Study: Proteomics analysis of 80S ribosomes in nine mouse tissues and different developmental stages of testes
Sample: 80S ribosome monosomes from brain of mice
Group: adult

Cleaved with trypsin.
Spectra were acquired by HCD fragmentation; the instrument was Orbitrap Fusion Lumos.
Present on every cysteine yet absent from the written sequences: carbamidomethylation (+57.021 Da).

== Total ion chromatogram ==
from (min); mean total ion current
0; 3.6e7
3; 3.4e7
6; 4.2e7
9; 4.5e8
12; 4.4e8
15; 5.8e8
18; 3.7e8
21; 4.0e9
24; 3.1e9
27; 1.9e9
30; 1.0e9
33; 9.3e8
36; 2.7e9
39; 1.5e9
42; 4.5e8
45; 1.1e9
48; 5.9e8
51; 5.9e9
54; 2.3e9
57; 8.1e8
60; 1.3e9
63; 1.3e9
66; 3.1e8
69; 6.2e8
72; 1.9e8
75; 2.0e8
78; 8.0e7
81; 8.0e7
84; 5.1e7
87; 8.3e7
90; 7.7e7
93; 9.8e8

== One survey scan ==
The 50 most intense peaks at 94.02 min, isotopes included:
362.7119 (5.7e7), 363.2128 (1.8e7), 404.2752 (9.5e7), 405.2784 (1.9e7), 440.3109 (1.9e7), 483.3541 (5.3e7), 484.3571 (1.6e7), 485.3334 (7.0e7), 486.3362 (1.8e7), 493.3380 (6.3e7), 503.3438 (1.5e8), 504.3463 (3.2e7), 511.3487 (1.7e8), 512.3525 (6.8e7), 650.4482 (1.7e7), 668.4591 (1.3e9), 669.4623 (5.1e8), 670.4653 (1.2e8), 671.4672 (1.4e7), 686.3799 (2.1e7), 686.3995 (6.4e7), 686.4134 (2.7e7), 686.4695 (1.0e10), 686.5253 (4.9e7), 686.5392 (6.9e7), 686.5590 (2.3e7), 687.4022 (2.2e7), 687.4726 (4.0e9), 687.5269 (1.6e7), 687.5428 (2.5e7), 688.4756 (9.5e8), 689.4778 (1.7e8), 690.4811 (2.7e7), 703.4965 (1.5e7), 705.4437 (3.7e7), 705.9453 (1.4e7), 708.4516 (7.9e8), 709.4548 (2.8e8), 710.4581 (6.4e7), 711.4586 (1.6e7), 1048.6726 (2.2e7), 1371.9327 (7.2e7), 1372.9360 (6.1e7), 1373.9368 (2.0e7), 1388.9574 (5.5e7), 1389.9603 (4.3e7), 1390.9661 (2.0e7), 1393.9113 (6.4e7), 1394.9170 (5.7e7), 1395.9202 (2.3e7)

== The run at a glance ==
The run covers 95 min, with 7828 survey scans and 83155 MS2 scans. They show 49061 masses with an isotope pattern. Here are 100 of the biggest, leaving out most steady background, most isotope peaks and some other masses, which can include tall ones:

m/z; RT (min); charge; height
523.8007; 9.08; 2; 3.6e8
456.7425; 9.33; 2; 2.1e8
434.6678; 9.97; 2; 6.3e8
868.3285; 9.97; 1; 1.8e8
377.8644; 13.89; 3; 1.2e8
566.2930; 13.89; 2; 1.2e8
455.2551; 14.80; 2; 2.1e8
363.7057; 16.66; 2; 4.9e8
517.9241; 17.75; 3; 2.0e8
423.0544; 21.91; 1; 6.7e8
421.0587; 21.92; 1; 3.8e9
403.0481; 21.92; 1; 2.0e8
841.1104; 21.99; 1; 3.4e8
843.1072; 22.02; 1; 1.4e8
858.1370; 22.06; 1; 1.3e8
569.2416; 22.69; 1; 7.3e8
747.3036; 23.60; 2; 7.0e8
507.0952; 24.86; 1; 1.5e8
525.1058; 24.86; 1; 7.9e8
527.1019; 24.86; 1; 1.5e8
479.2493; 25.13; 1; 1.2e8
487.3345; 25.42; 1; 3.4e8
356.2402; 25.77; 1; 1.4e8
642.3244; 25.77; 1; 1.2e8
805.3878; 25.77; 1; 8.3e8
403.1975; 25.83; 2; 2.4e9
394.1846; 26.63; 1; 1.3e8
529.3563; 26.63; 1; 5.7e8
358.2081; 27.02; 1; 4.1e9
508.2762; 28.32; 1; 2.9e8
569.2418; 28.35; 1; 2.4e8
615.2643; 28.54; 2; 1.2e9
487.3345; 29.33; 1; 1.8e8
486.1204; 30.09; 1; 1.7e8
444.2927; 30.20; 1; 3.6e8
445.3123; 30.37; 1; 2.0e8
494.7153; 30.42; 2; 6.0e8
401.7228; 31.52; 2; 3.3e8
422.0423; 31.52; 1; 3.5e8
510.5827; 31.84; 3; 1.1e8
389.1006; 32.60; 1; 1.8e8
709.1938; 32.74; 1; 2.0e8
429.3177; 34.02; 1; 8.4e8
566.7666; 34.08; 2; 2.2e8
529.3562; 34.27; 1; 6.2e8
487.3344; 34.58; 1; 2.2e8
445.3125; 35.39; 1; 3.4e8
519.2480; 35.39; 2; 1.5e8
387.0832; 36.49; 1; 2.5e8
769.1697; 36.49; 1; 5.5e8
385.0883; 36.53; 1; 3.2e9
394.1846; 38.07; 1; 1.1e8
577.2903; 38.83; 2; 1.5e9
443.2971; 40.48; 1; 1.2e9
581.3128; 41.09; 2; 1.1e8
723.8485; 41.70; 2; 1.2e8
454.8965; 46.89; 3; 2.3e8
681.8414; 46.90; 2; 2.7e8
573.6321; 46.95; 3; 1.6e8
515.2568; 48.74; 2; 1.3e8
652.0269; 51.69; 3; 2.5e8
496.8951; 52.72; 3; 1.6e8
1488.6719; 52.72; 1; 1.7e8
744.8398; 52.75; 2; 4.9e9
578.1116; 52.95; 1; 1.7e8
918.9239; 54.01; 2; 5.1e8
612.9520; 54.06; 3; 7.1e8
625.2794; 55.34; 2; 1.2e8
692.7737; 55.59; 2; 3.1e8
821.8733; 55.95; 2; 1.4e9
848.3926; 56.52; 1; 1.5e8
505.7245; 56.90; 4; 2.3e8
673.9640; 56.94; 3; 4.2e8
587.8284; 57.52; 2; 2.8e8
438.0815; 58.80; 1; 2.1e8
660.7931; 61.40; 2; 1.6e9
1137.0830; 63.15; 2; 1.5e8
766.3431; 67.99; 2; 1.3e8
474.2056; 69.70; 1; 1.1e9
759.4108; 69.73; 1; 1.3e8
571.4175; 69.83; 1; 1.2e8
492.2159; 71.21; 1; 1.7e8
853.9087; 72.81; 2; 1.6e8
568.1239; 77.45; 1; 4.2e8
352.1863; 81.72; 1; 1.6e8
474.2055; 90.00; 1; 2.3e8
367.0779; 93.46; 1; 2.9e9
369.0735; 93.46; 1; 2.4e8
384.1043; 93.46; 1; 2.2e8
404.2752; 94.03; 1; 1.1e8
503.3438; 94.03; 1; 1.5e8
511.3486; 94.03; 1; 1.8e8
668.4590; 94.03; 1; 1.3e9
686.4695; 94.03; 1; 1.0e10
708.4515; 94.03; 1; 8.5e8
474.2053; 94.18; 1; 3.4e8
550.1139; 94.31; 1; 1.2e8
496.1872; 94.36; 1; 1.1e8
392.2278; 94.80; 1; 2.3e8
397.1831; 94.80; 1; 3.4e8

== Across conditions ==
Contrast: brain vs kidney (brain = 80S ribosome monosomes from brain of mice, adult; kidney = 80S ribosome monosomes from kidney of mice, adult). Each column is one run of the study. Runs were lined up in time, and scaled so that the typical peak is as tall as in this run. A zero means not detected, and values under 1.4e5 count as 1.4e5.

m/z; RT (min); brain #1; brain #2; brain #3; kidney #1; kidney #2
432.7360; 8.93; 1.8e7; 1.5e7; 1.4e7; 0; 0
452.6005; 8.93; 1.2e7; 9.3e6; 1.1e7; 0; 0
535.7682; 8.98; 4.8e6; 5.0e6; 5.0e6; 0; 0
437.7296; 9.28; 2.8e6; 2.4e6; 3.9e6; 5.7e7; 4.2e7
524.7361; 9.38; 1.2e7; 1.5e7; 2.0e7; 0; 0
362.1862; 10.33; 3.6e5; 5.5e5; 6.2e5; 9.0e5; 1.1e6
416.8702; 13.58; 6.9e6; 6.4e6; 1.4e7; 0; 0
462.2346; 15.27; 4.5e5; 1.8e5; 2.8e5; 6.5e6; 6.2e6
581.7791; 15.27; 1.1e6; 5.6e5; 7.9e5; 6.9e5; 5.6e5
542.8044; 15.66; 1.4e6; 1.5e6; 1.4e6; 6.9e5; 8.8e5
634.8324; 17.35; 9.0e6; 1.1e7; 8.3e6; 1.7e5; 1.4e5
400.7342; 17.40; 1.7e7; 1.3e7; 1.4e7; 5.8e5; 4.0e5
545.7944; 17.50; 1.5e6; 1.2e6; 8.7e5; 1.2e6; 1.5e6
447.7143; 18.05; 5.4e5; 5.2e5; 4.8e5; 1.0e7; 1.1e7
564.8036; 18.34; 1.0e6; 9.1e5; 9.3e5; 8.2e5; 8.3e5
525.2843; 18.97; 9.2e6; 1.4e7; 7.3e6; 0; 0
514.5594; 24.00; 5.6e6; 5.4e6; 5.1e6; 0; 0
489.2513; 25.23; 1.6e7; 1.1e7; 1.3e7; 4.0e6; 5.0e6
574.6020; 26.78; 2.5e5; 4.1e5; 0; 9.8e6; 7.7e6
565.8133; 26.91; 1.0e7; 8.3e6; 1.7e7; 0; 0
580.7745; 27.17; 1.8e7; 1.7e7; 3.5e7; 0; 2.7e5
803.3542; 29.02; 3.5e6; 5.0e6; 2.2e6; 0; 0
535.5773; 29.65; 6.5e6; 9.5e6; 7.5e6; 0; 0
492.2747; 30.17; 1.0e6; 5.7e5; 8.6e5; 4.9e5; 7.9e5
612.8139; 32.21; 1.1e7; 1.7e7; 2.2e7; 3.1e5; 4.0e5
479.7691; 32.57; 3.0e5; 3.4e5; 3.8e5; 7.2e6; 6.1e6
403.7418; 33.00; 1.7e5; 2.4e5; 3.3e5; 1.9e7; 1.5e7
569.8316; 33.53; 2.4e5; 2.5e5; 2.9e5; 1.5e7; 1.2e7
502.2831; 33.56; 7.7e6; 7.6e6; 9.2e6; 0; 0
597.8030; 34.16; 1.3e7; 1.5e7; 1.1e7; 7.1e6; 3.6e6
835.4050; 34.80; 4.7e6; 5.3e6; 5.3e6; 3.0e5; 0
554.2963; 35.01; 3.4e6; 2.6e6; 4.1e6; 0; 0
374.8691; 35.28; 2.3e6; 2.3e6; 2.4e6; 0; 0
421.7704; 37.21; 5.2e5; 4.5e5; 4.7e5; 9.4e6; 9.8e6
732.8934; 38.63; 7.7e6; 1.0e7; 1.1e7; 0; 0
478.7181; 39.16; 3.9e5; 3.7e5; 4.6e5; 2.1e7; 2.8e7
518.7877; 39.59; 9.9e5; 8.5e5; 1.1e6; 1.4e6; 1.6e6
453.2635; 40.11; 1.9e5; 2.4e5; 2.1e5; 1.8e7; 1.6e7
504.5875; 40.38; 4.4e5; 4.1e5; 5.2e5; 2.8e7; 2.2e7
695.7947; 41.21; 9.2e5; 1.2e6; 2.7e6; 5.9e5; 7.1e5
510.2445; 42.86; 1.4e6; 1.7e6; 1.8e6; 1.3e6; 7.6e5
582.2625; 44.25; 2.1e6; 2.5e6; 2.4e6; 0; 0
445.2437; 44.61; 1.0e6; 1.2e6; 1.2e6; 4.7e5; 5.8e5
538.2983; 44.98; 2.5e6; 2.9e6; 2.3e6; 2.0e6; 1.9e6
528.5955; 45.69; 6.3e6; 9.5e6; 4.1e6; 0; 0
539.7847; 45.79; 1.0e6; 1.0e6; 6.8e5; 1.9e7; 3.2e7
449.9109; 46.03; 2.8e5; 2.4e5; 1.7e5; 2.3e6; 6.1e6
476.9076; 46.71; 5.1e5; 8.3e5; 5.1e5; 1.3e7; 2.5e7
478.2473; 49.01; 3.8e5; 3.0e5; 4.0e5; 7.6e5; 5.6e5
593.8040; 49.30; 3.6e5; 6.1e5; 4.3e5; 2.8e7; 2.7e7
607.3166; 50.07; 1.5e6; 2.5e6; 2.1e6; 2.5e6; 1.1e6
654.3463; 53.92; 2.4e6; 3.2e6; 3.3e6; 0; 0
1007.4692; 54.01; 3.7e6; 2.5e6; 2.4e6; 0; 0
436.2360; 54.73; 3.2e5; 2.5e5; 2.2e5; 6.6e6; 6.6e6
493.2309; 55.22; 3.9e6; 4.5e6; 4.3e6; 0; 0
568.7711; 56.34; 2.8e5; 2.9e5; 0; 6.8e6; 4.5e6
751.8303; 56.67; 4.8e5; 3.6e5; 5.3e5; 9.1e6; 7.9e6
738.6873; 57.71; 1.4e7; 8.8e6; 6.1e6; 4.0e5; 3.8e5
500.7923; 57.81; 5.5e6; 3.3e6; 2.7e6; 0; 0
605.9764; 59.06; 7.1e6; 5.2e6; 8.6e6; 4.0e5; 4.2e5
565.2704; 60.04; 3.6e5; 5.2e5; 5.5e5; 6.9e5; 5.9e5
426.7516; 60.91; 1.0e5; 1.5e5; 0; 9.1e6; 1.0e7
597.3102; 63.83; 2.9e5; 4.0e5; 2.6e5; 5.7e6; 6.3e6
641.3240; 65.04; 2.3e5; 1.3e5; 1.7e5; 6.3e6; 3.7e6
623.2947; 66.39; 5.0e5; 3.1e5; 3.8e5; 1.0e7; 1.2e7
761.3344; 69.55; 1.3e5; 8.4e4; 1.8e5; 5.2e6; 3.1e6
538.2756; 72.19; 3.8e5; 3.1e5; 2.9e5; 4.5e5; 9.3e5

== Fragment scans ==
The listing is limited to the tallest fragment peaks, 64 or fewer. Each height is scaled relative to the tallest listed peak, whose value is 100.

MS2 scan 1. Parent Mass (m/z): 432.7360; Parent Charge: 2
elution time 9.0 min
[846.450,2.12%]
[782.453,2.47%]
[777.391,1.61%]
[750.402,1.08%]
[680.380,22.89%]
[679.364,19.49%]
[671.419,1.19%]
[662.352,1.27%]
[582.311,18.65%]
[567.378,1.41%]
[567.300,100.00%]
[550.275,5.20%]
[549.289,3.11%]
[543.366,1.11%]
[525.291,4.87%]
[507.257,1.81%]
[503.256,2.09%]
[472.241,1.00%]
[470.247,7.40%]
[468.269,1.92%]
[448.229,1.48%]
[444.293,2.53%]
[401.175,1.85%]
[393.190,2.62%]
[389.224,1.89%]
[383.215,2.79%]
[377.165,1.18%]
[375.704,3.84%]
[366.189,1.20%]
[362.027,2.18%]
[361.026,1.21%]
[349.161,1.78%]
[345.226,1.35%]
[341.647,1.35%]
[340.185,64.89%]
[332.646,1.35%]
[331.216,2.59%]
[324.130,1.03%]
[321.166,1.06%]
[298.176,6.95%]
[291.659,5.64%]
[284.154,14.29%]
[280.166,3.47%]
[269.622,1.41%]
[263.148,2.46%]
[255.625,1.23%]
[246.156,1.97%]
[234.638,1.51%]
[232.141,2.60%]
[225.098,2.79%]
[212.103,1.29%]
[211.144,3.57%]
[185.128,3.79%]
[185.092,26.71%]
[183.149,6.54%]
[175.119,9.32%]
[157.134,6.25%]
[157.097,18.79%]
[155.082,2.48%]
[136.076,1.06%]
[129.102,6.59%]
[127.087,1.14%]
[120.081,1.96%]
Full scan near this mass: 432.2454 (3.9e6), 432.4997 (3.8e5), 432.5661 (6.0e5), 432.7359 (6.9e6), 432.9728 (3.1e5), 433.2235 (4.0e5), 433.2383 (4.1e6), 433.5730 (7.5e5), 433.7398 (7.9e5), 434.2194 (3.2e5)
Best candidate: SPLPSHAR, 99%
Labelled peaks: 175.119 y1, 246.156 y2, 383.215 y3, 470.247 y4, 567.300 y5, 284.154 y5^2+, 680.380 y6, 389.224 y7^2+, 185.092 b2, 298.176 b3, 366.189 y3-17, 549.289 y5-18, 550.275 y5-17, 280.166 b3-18, 157.097 a2, 183.149 internal PL-28, 211.144 internal PL, 225.098 internal SH, 393.190 internal PSHA

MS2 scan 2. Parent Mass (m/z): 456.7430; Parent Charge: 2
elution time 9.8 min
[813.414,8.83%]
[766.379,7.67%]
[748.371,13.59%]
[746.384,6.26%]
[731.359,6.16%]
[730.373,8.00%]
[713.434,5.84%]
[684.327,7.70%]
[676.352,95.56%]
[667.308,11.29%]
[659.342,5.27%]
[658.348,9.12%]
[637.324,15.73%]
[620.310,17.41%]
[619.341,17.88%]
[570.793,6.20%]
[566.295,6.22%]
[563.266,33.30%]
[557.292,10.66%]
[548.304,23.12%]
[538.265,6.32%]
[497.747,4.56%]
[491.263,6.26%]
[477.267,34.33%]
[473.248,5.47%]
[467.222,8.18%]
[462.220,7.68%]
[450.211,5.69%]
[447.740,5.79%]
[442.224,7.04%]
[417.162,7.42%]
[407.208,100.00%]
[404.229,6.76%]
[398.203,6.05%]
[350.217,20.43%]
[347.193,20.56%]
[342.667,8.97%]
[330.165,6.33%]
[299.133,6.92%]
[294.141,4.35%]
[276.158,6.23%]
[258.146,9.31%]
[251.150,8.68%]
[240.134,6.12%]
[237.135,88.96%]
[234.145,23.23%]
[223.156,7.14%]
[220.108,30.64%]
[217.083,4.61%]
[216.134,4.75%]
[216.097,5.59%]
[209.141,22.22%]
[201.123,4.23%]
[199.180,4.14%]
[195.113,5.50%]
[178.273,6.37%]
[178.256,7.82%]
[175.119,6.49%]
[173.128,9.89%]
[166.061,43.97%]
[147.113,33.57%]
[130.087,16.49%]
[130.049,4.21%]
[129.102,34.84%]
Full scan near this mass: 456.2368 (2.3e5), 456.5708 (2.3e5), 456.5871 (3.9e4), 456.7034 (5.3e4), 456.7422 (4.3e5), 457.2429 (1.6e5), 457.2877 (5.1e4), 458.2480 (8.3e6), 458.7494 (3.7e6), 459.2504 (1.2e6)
Best candidate: VHLTDAEK, 99%
Labelled peaks: 147.113 y1, 276.158 y2, 347.193 y3, 462.220 y4, 563.266 y5, 676.352 y6, 813.414 y7, 407.208 y7^2+, 237.135 b2, 350.217 b3, 566.295 b5, 637.324 b6, 766.379 b7, 129.102 y1-18, 130.087 y1-17, 258.146 y2-18, 330.165 y3-17, 658.348 y6-18, 398.203 y7-18^2+, 748.371 b7-18, 209.141 a2, 447.740 parent-18^2+, 217.083 internal TD, 223.156 internal HL-28, 251.150 internal HL, 417.162 internal TDAE, 467.222 internal HLTD

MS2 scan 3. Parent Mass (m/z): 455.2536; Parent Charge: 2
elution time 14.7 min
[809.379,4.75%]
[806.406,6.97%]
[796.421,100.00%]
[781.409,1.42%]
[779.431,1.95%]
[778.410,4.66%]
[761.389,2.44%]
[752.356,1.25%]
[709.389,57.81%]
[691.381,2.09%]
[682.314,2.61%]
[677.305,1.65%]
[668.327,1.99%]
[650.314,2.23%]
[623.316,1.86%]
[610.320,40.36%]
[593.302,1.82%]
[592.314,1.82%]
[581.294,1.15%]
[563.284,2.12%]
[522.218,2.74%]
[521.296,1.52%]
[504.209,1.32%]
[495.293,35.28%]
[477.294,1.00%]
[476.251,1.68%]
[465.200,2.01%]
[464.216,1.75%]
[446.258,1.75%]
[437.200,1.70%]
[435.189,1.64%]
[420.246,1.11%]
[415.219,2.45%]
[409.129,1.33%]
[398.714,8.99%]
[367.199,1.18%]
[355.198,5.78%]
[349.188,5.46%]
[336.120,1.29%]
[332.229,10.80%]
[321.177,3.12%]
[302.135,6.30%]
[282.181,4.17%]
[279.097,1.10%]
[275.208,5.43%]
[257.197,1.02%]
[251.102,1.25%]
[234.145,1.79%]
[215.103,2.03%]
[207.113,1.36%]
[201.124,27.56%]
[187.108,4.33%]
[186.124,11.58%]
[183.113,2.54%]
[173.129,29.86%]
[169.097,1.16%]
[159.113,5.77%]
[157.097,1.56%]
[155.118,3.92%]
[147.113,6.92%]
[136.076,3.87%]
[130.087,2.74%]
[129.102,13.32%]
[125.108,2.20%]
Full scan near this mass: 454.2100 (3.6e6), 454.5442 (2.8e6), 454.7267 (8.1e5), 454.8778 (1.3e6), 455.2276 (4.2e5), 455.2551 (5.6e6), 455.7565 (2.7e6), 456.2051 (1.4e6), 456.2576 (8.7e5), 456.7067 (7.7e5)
Best candidate: LSVDYGKK, 99%
Labelled peaks: 147.113 y1, 275.208 y2, 332.229 y3, 495.293 y4, 610.320 y5, 709.389 y6, 355.198 y6^2+, 796.421 y7, 398.714 y7^2+, 201.124 b2, 415.219 b4, 129.102 y1-18, 130.087 y1-17, 257.197 y2-18, 592.314 y5-18, 691.381 y6-18, 778.410 y7-18, 183.113 b2-18, 282.181 b3-18, 173.129 a2, 159.113 internal SV-28, 169.097 internal SV-18, 186.124 internal GK, 187.108 internal SV, 215.103 internal VD, 251.102 internal DY-28, 279.097 internal DY, 302.135 internal SVD, 336.120 internal DYG, 349.188 internal YGK, 435.189 internal VDYG, 464.216 internal DYGK, 465.200 internal SVDY, 136.076 immonium Y

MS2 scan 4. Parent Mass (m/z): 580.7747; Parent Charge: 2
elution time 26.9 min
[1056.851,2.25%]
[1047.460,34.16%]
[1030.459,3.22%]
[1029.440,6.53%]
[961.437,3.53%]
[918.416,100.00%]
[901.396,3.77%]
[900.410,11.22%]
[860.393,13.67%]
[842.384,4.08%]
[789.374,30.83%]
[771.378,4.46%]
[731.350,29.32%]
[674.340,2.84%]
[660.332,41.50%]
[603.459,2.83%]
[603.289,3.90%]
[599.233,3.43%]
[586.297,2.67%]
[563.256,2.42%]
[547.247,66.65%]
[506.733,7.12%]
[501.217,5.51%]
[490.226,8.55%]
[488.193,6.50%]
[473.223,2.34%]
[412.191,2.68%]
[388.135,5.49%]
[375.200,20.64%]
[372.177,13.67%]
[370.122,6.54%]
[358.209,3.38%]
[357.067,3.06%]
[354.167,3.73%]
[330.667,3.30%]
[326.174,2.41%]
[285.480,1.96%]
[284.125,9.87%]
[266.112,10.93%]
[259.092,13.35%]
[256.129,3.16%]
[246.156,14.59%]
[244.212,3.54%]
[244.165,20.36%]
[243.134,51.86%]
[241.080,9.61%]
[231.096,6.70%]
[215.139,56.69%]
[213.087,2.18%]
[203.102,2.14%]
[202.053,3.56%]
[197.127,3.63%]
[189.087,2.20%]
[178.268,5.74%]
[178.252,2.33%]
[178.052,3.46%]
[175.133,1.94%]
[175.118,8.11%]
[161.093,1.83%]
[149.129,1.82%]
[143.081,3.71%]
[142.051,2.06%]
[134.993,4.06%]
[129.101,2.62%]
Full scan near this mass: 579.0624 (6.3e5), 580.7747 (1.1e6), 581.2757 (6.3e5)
Best candidate: IEEELGDEAR, 99%
Labelled peaks: 175.118 y1, 246.156 y2, 375.200 y3, 490.226 y4, 547.247 y5, 660.332 y6, 330.667 y6^2+, 789.374 y7, 918.416 y8, 1047.460 y9, 243.134 b2, 372.177 b3, 501.217 b4, 900.410 y8-18, 901.396 y8-17, 1029.440 y9-18, 354.167 b3-18, 215.139 a2, 473.223 a4, 231.096 internal EE-28, 241.080 internal EE-18, 259.092 internal EE, 370.122 internal EEE-18, 388.135 internal EEE

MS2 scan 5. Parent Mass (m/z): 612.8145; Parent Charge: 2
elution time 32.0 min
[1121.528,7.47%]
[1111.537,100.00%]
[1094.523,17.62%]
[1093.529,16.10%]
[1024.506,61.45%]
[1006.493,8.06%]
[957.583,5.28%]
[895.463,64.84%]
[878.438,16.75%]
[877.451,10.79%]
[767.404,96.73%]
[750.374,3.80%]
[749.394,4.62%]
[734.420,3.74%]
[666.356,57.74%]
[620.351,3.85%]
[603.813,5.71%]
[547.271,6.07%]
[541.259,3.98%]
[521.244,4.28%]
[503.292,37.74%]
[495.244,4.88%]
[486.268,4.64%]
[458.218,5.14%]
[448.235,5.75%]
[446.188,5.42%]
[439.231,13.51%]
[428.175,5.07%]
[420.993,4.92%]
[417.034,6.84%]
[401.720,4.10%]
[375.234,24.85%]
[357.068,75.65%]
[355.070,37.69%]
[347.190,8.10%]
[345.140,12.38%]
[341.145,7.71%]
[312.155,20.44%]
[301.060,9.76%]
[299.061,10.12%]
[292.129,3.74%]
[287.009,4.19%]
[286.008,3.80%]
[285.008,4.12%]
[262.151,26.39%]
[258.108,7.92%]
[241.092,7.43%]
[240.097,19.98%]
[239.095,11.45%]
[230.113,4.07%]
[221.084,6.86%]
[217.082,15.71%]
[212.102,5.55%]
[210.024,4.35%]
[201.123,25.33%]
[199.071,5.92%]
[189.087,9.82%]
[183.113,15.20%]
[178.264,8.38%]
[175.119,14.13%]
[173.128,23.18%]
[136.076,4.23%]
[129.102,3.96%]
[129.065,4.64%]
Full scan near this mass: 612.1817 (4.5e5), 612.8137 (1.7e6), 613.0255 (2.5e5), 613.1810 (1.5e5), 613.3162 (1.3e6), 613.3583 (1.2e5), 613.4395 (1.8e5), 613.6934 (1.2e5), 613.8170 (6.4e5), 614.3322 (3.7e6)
Best candidate: ISEQTYQLSR, 99%
Labelled peaks: 175.119 y1, 262.151 y2, 375.234 y3, 503.292 y4, 666.356 y5, 767.404 y6, 895.463 y7, 448.235 y7^2+, 1024.506 y8, 1111.537 y9, 201.123 b2, 486.268 y4-17, 749.394 y6-18, 750.374 y6-17, 877.451 y7-18, 878.438 y7-17, 439.231 y7-18^2+, 1006.493 y8-18, 1093.529 y9-18, 547.271 y9-18^2+, 183.113 b2-18, 312.155 b3-18, 541.259 b5-18, 173.128 a2, 603.813 parent-18^2+, 189.087 internal SE-28, 199.071 internal SE-18, 212.102 internal QT-18, 217.082 internal SE, 230.113 internal QT, 240.097 internal EQ-18, 258.108 internal EQ, 292.129 internal YQ, 345.140 internal SEQ, 446.188 internal SEQT, 136.076 immonium Y, 1094.523 y9-18 M+1

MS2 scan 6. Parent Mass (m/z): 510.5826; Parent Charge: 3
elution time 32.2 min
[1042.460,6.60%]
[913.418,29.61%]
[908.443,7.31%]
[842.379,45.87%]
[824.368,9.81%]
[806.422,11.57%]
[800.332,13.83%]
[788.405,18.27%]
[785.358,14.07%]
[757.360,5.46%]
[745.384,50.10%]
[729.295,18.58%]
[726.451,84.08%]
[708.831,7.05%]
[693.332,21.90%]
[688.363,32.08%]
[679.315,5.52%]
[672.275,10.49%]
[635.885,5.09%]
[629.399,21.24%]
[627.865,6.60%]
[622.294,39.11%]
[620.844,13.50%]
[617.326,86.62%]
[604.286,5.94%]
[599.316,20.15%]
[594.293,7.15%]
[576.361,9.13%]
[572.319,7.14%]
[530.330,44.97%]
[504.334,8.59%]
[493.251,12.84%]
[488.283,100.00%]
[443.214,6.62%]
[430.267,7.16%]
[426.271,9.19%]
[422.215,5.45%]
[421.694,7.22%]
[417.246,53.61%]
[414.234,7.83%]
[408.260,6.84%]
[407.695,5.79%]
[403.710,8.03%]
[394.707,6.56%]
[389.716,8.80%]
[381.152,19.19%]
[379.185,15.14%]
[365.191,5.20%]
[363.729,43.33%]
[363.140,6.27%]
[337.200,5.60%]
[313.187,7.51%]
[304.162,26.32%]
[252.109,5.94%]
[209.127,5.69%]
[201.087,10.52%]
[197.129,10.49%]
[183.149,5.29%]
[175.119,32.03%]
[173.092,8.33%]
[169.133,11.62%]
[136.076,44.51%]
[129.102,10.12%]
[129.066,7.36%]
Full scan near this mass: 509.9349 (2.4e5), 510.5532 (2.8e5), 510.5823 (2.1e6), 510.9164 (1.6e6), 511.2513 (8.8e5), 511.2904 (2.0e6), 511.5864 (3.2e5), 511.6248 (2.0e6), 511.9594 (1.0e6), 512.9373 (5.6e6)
Best candidate: IGGHGAEYGAEALER, 98%
Labelled peaks: 175.119 y1, 304.162 y2, 417.246 y3, 209.127 y3^2+, 488.283 y4, 617.326 y5, 688.363 y6, 745.384 y7, 908.443 y8, 708.831 y14^2+, 365.191 b4, 422.215 b5, 493.251 b6, 622.294 b7, 785.358 b8, 842.379 b9, 421.694 b9^2+, 913.418 b10, 1042.460 b11, 599.316 y5-18, 604.286 b7-18, 824.368 b9-18, 337.200 a4, 757.360 a8, 129.066 internal GA, 173.092 internal AE-28, 201.087 internal AE, 252.109 internal GGH, 443.214 internal EALE, 136.076 immonium Y
Likely co-fragmented peptide: DQHPSKIPVIIER/3 at m/z 511.29, with 381.152 b3, 530.330 y4, 629.399 y5, 693.332 b6, 726.451 y6

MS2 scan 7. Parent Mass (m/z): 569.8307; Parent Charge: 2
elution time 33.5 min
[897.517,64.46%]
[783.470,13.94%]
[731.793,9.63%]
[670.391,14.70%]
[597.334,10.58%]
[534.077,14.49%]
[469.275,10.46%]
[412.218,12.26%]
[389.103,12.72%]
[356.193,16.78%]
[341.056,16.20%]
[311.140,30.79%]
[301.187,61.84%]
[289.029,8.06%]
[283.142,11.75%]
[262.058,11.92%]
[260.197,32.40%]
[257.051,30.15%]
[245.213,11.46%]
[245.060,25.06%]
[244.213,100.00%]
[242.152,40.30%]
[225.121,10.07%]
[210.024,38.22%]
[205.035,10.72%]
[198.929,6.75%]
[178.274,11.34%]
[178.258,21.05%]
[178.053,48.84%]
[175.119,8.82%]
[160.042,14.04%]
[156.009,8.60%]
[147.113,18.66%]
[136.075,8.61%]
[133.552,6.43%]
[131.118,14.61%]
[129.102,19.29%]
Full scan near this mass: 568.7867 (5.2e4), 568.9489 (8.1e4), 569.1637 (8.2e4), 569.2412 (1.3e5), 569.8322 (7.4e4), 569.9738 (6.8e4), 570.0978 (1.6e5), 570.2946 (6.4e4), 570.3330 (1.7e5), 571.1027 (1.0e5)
Best candidate: LQNLQLQPGK, 99%
Labelled peaks: 147.113 y1, 301.187 y3, 670.391 y6, 783.470 y7, 897.517 y8, 242.152 b2, 356.193 b3, 469.275 b4, 597.334 b5, 129.102 y1-18, 412.218 y4-17, 225.121 b2-17, 283.142 internal QPG

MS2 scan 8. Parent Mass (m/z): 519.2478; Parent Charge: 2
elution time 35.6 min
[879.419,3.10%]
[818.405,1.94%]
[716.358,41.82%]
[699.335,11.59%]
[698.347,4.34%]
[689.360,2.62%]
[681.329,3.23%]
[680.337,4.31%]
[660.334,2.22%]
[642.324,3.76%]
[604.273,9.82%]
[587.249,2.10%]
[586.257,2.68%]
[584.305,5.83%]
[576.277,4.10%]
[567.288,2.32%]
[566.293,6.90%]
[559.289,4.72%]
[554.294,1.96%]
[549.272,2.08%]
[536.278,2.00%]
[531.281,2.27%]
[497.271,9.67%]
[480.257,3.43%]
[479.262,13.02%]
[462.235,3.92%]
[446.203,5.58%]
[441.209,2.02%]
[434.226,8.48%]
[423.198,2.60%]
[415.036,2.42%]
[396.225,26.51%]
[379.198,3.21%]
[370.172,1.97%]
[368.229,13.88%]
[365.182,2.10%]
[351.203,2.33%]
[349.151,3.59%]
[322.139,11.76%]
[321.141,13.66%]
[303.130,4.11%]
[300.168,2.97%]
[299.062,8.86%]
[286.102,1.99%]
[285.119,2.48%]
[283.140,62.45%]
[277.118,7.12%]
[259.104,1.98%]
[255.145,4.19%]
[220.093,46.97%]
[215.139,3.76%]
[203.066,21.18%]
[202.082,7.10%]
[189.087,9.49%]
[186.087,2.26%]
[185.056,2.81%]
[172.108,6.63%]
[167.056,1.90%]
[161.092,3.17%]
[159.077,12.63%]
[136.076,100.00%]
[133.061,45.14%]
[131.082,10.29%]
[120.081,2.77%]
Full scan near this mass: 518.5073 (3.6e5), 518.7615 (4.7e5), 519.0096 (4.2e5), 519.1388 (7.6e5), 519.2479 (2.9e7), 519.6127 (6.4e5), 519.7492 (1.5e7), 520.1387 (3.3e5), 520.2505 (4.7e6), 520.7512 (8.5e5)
Best candidate: SAYPGQITSN, 99%
Labelled peaks: 133.061 y1, 220.093 y2, 321.141 y3, 434.226 y4, 716.358 y7, 879.419 y8, 159.077 b2, 322.139 b3, 604.273 b6, 818.405 b8, 202.082 y2-18, 203.066 y2-17, 303.130 y3-18, 698.347 y7-18, 586.257 b6-18, 587.249 b6-17, 131.082 a2, 576.277 a6, 161.092 internal TS-28, 186.087 internal GQ, 189.087 internal TS, 215.139 internal IT, 283.140 internal PGQ, 396.225 internal PGQI, 446.203 internal YPGQ, 497.271 internal PGQIT, 584.305 internal PGQITS, 136.076 immonium Y

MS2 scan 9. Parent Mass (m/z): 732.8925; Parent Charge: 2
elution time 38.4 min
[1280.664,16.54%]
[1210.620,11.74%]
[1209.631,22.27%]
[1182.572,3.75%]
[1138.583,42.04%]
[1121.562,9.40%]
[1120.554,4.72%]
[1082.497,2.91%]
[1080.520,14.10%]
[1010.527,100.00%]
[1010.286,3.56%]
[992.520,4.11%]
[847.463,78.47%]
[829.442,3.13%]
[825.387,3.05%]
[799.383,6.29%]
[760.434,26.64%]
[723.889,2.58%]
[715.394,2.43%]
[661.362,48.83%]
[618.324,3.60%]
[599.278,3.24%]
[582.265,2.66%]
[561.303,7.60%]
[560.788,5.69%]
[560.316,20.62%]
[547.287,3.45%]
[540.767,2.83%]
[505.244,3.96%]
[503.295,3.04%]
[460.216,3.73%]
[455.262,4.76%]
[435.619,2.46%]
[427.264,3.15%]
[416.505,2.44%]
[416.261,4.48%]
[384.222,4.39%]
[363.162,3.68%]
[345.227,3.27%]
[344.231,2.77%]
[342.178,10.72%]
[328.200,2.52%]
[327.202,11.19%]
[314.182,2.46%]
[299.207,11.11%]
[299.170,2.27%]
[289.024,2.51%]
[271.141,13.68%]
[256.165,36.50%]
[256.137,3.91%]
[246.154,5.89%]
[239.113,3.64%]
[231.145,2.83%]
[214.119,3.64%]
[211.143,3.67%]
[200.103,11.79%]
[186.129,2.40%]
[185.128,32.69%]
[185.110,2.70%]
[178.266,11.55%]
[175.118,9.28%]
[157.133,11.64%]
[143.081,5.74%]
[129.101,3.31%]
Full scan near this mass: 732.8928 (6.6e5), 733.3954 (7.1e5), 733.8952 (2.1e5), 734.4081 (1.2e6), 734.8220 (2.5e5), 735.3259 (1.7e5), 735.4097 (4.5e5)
Best candidate: IAAAQYSVTGSAVAR, 99%
Labelled peaks: 175.118 y1, 246.154 y2, 345.227 y3, 416.261 y4, 503.295 y5, 560.316 y6, 661.362 y7, 760.434 y8, 847.463 y9, 1010.527 y10, 1138.583 y11, 1209.631 y12, 1280.664 y13, 185.128 b2, 256.165 b3, 327.202 b4, 455.262 b5, 618.324 b6, 1120.554 b12, 328.200 y3-17, 829.442 y9-18, 992.520 y10-18, 1121.562 y11-17, 560.788 y11-18^2+, 157.133 a2, 299.207 a4, 427.264 a5, 723.889 parent-18^2+, 143.081 internal AA, 200.103 internal AQ, 214.119 internal AAA, 271.141 internal AAQ, 342.178 internal AAAQ

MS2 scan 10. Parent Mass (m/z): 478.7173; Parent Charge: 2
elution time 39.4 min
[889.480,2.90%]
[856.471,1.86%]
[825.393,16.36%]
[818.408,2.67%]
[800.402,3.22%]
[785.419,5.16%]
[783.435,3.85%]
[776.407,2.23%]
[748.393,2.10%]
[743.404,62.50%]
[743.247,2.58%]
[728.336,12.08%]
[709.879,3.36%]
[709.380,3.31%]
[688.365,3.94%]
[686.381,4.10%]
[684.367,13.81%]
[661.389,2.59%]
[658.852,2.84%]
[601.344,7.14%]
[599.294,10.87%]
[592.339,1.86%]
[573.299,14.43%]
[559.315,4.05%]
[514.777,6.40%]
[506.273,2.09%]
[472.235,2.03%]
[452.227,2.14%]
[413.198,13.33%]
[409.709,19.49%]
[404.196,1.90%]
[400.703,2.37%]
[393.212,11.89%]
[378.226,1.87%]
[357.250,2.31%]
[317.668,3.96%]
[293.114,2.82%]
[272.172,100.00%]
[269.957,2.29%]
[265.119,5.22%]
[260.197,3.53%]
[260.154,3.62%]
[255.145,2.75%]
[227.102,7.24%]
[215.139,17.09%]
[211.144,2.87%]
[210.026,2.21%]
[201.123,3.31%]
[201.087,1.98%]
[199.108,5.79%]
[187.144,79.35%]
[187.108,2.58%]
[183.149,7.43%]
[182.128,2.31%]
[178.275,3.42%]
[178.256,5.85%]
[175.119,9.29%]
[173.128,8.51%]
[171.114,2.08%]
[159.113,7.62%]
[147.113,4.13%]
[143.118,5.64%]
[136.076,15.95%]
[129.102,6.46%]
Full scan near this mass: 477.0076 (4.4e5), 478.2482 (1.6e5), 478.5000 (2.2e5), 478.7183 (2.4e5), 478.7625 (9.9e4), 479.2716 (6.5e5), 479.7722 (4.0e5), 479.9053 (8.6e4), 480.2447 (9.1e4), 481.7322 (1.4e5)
Best candidate: MPEFYNR, 90%
Labelled peaks: 175.119 y1, 452.227 y3, 599.294 y4, 728.336 y5, 825.393 y6, 413.198 y6^2+, 404.196 y6-18^2+, 136.076 immonium Y

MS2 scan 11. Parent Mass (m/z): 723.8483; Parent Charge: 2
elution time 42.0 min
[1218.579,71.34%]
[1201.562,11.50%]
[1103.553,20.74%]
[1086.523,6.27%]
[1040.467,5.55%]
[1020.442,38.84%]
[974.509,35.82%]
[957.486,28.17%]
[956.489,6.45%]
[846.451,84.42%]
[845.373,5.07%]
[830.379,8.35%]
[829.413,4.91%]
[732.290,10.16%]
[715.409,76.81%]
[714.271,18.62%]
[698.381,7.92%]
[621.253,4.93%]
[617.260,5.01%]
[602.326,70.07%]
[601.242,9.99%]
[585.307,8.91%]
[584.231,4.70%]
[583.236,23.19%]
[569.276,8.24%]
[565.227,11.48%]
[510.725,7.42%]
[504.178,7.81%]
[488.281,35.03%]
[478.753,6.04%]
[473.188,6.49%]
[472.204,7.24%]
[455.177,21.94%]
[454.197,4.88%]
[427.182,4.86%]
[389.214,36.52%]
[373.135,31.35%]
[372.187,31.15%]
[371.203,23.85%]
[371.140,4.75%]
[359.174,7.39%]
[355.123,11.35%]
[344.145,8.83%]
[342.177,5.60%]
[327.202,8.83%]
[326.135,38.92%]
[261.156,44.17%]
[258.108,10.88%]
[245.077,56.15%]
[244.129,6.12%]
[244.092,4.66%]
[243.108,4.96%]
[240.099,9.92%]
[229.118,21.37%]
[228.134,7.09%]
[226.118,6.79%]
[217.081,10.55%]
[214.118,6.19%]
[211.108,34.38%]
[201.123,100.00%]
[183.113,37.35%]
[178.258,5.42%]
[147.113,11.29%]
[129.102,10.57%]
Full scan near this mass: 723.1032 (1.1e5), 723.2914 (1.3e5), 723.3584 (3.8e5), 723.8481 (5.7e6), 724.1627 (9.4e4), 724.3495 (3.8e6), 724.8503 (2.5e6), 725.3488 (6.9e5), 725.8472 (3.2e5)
Best candidate: EVDEQMLNVQNK, 99%
Labelled peaks: 147.113 y1, 261.156 y2, 389.214 y3, 488.281 y4, 602.326 y5, 715.409 y6, 846.451 y7, 974.509 y8, 1103.553 y9, 1218.579 y10, 229.118 b2, 344.145 b3, 473.188 b4, 601.242 b5, 732.290 b6, 845.373 b7, 129.102 y1-18, 244.129 y2-17, 371.203 y3-18, 372.187 y3-17, 698.381 y6-17, 957.486 y8-17, 1086.523 y9-17, 1201.562 y10-17, 211.108 b2-18, 326.135 b3-18, 455.177 b4-18, 583.236 b5-18, 714.271 b6-18, 1040.467 b9-18, 201.123 a2, 214.118 internal NV, 217.081 internal DE-28, 228.134 internal LN, 240.099 internal EQ-18, 243.108 internal QN, 245.077 internal DE, 258.108 internal EQ, 327.202 internal LNV, 342.177 internal NVQ, 355.123 internal DEQ-18, 359.174 internal MLN, 373.135 internal DEQ, 472.204 internal VDEQ, 504.178 internal DEQM

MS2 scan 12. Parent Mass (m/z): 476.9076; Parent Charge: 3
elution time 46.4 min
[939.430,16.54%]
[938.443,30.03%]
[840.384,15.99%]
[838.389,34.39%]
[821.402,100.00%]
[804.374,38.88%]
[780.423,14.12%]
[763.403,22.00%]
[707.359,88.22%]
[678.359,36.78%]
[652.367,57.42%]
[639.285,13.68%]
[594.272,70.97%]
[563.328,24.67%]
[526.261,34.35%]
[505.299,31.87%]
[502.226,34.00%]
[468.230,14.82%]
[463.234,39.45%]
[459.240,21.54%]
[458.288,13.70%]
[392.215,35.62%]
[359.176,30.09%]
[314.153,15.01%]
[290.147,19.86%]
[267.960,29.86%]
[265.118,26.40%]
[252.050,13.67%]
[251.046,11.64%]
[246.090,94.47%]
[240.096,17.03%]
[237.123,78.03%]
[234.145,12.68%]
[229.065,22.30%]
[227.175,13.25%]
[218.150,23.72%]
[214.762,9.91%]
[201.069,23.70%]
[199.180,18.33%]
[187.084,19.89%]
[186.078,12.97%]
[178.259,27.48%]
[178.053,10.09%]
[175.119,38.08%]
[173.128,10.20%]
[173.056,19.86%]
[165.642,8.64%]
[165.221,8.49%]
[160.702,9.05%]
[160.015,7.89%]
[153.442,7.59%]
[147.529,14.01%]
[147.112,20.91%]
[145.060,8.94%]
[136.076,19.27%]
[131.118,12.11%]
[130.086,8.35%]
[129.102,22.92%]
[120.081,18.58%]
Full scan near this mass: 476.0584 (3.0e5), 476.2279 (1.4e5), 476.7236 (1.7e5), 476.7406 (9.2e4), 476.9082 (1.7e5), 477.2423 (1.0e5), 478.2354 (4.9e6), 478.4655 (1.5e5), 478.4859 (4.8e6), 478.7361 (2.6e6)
Best candidate: TYIIGELHPDDR, 99%
Labelled peaks: 175.119 y1, 290.147 y2, 502.226 y4, 639.285 y5, 938.443 y8, 526.261 y9^2+, 265.118 b2, 237.123 a2, 136.076 immonium Y
Likely co-fragmented peptide: MNLMNMAK/2 at m/z 476.72, with 147.112 y1, 218.150 y2, 246.090 b2, 359.176 b3, 463.234 y4, 594.272 y5, 707.359 y6, 821.402 y7

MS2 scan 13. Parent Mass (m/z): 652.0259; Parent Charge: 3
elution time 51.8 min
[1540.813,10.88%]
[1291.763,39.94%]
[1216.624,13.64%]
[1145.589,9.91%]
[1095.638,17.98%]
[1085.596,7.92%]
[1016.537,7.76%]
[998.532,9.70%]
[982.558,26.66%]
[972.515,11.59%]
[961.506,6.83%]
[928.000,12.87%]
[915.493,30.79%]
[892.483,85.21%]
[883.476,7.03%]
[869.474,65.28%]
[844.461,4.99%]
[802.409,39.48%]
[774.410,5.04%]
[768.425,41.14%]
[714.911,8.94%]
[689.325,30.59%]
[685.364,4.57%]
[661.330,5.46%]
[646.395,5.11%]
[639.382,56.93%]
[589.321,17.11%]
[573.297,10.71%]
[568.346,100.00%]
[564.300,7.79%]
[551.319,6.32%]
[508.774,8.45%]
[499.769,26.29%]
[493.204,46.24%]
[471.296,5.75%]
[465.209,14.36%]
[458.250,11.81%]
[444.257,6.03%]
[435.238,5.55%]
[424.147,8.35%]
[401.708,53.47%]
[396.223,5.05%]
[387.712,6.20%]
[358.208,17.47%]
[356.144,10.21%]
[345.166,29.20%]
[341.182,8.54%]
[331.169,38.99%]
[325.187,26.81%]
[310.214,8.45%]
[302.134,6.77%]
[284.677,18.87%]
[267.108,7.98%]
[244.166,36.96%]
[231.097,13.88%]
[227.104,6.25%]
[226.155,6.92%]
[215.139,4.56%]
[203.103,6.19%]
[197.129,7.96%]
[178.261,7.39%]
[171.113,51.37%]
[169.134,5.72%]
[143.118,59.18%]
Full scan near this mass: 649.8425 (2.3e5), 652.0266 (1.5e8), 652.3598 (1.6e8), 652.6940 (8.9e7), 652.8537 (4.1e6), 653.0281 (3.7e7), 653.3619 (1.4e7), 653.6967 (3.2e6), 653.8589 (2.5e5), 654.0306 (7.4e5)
Best candidate: VAPEEHPVLLTEAPLNPK, 99%
Labelled peaks: 244.166 y2, 358.208 y3, 471.296 y4, 568.346 y5, 284.677 y5^2+, 639.382 y6, 768.425 y7, 869.474 y8, 435.238 y8^2+, 982.558 y9, 1095.638 y10, 1291.763 y12, 714.911 y13^2+, 892.483 y16^2+, 928.000 y17^2+, 171.113 b2, 972.515 b9, 1085.596 b10, 226.155 y2-18, 341.182 y3-17, 551.319 y5-17, 883.476 y16-18^2+, 143.118 a2, 169.134 internal PV-28, 197.129 internal PV, 203.103 internal TE-28, 215.139 internal LT, 227.104 internal PE, 231.097 internal TE, 267.108 internal EH, 302.134 internal TEA, 310.214 internal PVL, 325.187 internal PLN, 356.144 internal PEE, 396.223 internal APLN, 493.204 internal PEEH, 689.325 internal PEEHPV

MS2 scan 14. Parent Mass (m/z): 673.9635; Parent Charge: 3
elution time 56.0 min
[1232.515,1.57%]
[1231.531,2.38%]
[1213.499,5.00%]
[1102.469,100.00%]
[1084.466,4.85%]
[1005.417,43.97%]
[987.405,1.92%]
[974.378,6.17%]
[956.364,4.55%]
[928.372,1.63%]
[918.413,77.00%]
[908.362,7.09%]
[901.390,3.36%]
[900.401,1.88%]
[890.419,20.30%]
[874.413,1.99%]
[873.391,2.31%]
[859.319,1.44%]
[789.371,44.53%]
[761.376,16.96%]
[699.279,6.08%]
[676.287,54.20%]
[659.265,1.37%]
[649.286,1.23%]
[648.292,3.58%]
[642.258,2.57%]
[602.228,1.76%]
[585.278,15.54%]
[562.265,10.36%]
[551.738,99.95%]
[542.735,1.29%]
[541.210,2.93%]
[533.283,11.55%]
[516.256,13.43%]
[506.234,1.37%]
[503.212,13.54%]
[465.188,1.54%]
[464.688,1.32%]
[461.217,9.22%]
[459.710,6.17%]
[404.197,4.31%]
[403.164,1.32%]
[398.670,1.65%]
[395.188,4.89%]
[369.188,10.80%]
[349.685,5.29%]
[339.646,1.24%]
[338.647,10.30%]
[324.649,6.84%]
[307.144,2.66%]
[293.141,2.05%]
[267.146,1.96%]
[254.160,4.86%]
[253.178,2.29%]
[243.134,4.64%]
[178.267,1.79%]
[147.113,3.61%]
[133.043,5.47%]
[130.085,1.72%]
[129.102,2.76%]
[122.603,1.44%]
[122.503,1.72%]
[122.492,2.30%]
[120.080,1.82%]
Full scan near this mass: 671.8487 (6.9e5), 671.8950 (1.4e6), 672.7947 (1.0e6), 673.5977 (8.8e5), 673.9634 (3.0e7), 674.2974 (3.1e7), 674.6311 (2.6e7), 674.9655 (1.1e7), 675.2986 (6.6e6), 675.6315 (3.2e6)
Best candidate: GLM[+15.9949]CPDHKEEVTHYCK, 85%
Labelled peaks: 147.113 y1, 307.144 y2, 404.197 y6^2+, 1084.466 b9, 542.735 b9^2+, 1213.499 b10, 129.102 y1-18, 130.085 y1-17, 789.371 y6-18, 395.188 y6-18^2+, 918.413 y7-18, 459.710 y7-18^2+, 928.372 b15-18^2+, 133.043 immonium C(cam)

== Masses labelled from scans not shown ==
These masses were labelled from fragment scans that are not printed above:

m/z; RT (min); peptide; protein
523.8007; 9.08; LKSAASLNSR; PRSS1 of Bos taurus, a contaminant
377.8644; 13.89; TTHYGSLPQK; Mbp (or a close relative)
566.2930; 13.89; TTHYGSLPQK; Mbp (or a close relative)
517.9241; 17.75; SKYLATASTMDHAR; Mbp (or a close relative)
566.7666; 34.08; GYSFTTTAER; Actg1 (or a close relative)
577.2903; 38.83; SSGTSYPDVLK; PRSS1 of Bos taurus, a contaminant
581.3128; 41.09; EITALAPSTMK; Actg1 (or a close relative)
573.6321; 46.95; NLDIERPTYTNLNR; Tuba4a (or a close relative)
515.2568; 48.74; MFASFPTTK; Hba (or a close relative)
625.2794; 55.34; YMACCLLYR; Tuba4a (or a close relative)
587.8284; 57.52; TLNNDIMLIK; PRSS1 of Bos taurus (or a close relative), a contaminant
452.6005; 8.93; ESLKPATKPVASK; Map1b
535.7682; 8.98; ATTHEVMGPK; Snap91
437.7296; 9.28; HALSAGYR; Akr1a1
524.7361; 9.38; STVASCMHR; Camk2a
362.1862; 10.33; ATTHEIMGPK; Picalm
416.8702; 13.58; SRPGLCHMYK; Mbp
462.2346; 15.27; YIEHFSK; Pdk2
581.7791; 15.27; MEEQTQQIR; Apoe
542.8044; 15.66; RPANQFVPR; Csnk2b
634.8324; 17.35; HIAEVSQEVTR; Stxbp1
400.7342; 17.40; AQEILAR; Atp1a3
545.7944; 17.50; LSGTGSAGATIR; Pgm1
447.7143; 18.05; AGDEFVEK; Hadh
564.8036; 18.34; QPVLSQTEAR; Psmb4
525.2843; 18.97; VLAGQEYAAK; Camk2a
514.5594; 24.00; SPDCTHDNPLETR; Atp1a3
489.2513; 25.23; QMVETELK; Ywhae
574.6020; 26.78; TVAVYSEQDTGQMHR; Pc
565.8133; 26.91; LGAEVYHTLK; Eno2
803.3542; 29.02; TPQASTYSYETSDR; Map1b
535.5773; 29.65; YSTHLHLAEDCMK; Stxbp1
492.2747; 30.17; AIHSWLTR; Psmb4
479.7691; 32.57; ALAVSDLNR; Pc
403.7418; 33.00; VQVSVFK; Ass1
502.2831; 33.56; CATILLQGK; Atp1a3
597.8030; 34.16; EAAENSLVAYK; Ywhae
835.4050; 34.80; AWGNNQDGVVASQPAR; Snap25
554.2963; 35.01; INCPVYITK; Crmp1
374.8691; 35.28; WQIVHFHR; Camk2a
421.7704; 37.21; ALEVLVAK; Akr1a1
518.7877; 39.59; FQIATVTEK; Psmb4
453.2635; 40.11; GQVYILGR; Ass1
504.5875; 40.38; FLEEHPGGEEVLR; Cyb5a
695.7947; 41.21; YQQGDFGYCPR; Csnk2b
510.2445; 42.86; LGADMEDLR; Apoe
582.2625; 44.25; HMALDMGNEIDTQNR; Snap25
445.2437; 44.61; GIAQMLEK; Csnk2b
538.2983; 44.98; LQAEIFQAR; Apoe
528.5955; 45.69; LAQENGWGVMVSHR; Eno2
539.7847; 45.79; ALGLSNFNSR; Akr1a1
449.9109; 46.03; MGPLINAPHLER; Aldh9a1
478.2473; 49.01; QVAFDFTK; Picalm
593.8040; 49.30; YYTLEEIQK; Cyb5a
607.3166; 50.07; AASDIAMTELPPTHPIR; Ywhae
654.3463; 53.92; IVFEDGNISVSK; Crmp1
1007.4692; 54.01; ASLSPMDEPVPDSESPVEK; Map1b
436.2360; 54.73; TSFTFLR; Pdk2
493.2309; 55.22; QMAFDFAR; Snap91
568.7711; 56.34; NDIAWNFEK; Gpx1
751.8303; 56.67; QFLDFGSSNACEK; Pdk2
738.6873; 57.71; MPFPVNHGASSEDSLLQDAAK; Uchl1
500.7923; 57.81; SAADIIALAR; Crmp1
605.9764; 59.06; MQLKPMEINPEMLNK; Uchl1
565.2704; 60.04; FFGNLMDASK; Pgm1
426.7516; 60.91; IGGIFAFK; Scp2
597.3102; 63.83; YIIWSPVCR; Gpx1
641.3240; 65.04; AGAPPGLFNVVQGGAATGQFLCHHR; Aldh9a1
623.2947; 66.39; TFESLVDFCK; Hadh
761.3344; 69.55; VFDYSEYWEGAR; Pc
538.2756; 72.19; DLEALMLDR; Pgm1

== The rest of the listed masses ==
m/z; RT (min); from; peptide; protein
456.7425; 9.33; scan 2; VHLTDAEK; Hbb-bs (or a close relative)
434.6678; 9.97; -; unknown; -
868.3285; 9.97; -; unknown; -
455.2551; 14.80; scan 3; LSVDYGKK; Tuba4a (or a close relative)
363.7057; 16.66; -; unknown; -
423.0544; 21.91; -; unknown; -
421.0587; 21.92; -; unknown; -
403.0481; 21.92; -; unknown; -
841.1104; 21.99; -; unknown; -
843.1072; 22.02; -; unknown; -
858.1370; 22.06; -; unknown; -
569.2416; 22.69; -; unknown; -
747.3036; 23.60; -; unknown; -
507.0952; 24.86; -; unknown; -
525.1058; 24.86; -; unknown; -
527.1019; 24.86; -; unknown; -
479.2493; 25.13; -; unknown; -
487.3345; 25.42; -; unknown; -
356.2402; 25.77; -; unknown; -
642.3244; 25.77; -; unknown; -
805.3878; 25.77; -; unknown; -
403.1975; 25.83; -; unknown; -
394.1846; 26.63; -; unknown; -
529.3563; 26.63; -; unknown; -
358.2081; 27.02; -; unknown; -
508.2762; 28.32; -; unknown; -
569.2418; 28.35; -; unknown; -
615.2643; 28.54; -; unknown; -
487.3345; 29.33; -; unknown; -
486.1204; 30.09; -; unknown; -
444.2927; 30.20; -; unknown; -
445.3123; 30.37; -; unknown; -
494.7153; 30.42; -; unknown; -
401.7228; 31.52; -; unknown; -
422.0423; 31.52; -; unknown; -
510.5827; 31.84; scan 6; IGGHGAEYGAEALER; Hba (or a close relative)
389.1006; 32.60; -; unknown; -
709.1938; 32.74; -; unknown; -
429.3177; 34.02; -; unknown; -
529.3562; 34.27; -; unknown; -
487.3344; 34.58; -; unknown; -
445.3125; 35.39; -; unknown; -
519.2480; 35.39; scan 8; SAYPGQITSN; PRSS1 of Bos taurus, a contaminant
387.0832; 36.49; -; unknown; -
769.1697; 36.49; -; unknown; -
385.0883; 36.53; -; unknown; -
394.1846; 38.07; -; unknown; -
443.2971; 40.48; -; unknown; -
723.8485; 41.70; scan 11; EVDEQMLNVQNK; Tubb2a (or a close relative)
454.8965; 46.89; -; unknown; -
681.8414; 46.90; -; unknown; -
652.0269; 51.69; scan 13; VAPEEHPVLLTEAPLNPK; Actg1 (or a close relative)
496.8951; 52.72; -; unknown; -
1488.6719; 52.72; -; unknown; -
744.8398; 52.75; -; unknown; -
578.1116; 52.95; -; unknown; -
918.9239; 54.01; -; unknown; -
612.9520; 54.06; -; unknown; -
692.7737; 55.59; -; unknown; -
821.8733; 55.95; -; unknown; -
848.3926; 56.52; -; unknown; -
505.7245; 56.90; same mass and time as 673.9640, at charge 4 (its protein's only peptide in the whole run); GLM[+15.9949]CPDHKEEVTHYCK; Trim46 (rests on one peptide)
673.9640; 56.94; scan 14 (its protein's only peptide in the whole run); GLM[+15.9949]CPDHKEEVTHYCK; Trim46 (rests on one peptide)
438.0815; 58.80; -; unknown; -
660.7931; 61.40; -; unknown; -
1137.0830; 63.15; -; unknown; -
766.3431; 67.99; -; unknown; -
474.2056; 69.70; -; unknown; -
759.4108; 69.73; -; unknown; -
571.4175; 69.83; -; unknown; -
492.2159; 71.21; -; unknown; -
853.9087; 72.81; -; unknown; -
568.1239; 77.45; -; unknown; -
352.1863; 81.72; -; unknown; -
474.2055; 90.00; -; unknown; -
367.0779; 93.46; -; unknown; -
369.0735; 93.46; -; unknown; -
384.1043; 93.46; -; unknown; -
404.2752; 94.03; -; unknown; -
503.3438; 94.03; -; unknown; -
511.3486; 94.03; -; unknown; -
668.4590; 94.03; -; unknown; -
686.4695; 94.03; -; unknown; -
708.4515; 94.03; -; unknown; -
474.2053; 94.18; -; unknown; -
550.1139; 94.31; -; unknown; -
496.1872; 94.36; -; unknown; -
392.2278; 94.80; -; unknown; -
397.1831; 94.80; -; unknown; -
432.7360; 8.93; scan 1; SPLPSHAR; Mbp
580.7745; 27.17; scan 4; IEEELGDEAR; Eno2
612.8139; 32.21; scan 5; ISEQTYQLSR; Stxbp1
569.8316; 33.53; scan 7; LQNLQLQPGK; Scp2
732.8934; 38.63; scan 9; IAAAQYSVTGSAVAR; Snap91
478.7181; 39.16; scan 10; MPEFYNR; Ass1
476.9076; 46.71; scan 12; TYIIGELHPDDR; Cyb5a

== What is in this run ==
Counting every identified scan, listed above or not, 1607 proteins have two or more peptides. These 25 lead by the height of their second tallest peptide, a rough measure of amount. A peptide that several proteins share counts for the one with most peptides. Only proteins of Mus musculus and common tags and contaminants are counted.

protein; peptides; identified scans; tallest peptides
Serine protease 1 (PRSS1, P00760, Bos taurus), a common contaminant; 43; 127; 1.5e9 1.1e9 3.6e8
Actin, cytoplasmic 2 (Actg1, P63260); 50; 149; 2.6e8 2.5e8 2.2e8
Tubulin alpha-4A chain (Tuba4a, P68368); 51; 132; 2.7e8 2.1e8 1.6e8
Isoform 4 of Myelin basic protein (Mbp, P04370-4); 33; 92; 2.0e8 1.6e8 1.2e8
Hemoglobin subunit alpha (Hba, P01942); 16; 36; 1.3e8 1.1e8 6.8e7
Beta-globin (Hbb-bs, A8DUK4); 30; 64; 2.1e8 9.7e7 5.3e7
Tubulin beta-2A chain (Tubb2a, Q7TMM9); 42; 191; 1.2e8 8.5e7 8.1e7
Tubulin beta-4B chain (Tubb4b, P68372); 10; 31; 8.8e7 8.4e7 5.6e7
Glyceraldehyde-3-phosphate dehydrogenase (Gapdh, P16858); 29; 58; 5.6e7 3.8e7 3.1e7
Tubulin alpha-1A chain (Tuba1a, P68369) (or a close relative); 9; 16; 1.0e8 3.5e7 2.3e7
14-3-3 protein zeta/delta (Ywhaz, P63101); 20; 37; 5.1e7 3.1e7 3.1e7
Dihydropyrimidinase-related protein 2 (Dpysl2, O08553); 32; 60; 3.7e7 3.0e7 2.7e7
Peptidyl-prolyl cis-trans isomerase A (Ppia, P17742); 17; 32; 3.1e7 3.0e7 1.8e7
Heat shock cognate 71 kDa protein (Hspa8, P63017); 44; 96; 5.4e7 2.6e7 2.5e7
Creatine kinase B-type (Ckb, Q04447); 21; 69; 2.7e7 2.6e7 2.4e7
Pyruvate dehydrogenase E1 component subunit alpha, somatic form, mitochondrial (Pdha1, P35486); 41; 80; 2.9e7 2.5e7 2.0e7
Malate dehydrogenase, cytoplasmic (Mdh1, P14152); 18; 30; 4.7e7 2.5e7 1.7e7
Fructose-bisphosphate aldolase A (Aldoa, P05064); 38; 62; 3.6e7 2.4e7 2.1e7
Clathrin heavy chain 1 (Cltc, Q68FD5); 106; 162; 3.7e7 2.3e7 2.2e7
Triosephosphate isomerase (Tpi1, P17751); 21; 34; 2.6e7 2.2e7 1.7e7
Sodium/potassium-transporting ATPase subunit alpha-3 (Atp1a3, Q6PIC6); 56; 94; 3.0e7 2.1e7 1.7e7
Dihydrolipoyllysine-residue acetyltransferase component of pyruvate dehydrogenase complex, mitochondrial (Dlat, Q8BMF4); 24; 48; 3.9e7 2.0e7 1.7e7
Brain acid soluble protein 1 (Basp1, Q91XV3); 15; 24; 2.3e7 2.0e7 9.9e6
Tubulin beta-4A chain (Tubb4a, Q9D6F9); 7; 13; 3.0e7 2.0e7 1.0e7
Pyruvate dehydrogenase E1 component subunit beta, mitochondrial (Pdhb, Q9D051); 22; 43; 2.3e7 1.9e7 1.8e7

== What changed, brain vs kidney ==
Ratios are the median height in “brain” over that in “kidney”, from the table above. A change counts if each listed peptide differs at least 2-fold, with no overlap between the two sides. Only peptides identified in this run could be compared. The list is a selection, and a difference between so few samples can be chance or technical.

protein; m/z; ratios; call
Isoform 4 of Myelin basic protein (Mbp, P04370-4); 432.7360, 416.8702; over 110, over 49; higher in brain, not detected in kidney
Gamma-enolase (Eno2, P17183); 580.7745, 565.8133, 528.5955; over 88, over 71, over 45; higher in brain
Calcium/calmodulin-dependent protein kinase type II subunit alpha (Camk2a, P11798); 524.7361, 525.2843, 374.8691; over 110, over 66, over 16; higher in brain, not detected in kidney
Syntaxin-binding protein 1 (Stxbp1, O08599); 612.8139, 634.8324, 535.5773; 48, 58, over 54; higher in brain
Sodium/potassium-transporting ATPase subunit alpha-3 (Atp1a3, Q6PIC6); 400.7342, 502.2831, 514.5594; 29, over 55, over 39; higher in brain
Clathrin coat assembly protein AP180 (Snap91, Q61548); 732.8934, 535.7682, 493.2309; over 71, over 36, over 31; higher in brain, not detected in kidney
Microtubule-associated protein 1B (Map1b, P14873); 452.6005, 1007.4692, 803.3542; over 79, over 18, over 25; higher in brain, not detected in kidney
Dihydropyrimidinase-related protein 1 (Crmp1, P97427); 500.7923, 554.2963, 654.3463; over 24, over 24, over 23; higher in brain, not detected in kidney
Synaptosomal-associated protein 25 (Snap25, P60879); 835.4050, 582.2625; 24, over 17; higher in brain
Ubiquitin carboxyl-terminal hydrolase isozyme L1 (Uchl1, Q9R0P9); 738.6873, 605.9764; 23, 17; higher in brain
14-3-3 protein epsilon (Ywhae, P62259); 489.2513, 597.8030, 607.3166; 2.9, 2.4, 1.2; no clear change
Casein kinase II subunit beta (Csnk2b, P67871); 542.8044, 445.2437, 695.7947; 1.8, 2.3, 1.8; no clear change
Apolipoprotein E (Apoe, P08226); 538.2983, 510.2445, 581.7791; 1.3, 1.7, 1.3; no clear change
Proteasome subunit beta type-4 (Psmb4, P99026); 564.8036, 492.2747, 518.7877; 1.1, 1.3, 0.66; no clear change
Phosphoglucomutase-1 (Pgm1, Q9D0F9); 545.7944, 538.2756, 565.2704; 0.89, 0.45, 0.81; no clear change
Phosphatidylinositol-binding clathrin assembly protein (Picalm, Q7M6Y3); 478.2473, 362.1862; 0.58, 0.55; no clear change
Aldo-keto reductase family 1 member A1 (Akr1a1, Q9JII6); 437.7296, 539.7847, 421.7704; 0.057, 0.039, 0.049; lower in brain
Glutathione peroxidase 1 (Gpx1, P11352); 597.3102, 568.7711; 0.048, 0.05; lower in brain
4-trimethylaminobutyraldehyde dehydrogenase (Aldh9a1, Q9JLJ2); 449.9109, 641.3240; 0.057, 0.034; lower in brain
[Pyruvate dehydrogenase (acetyl-transferring)] kinase isozyme 2, mitochondrial (Pdk2, Q9JK42); 751.8303, 462.2346, 436.2360; 0.056, 0.044, 0.038; lower in brain
Hydroxyacyl-coenzyme A dehydrogenase, mitochondrial (Hadh, Q61425); 447.7143, 623.2947; 0.05, 0.035; lower in brain
Pyruvate carboxylase, mitochondrial (Pc, Q05920); 479.7691, 574.6020, 761.3344; 0.051, 0.029, under 0.034; lower in brain
Cytochrome b5 (Cyb5a, P56395); 476.9076, 504.5875, 593.8040; 0.027, 0.018, 0.016; lower in brain
Sterol carrier protein 2 (Scp2, P32020); 569.8316, 426.7516; 0.019, under 0.015; lower in brain
Argininosuccinate synthase (Ass1, P16460); 478.7181, 453.2635, 403.7418; 0.016, 0.012, 0.014; lower in brain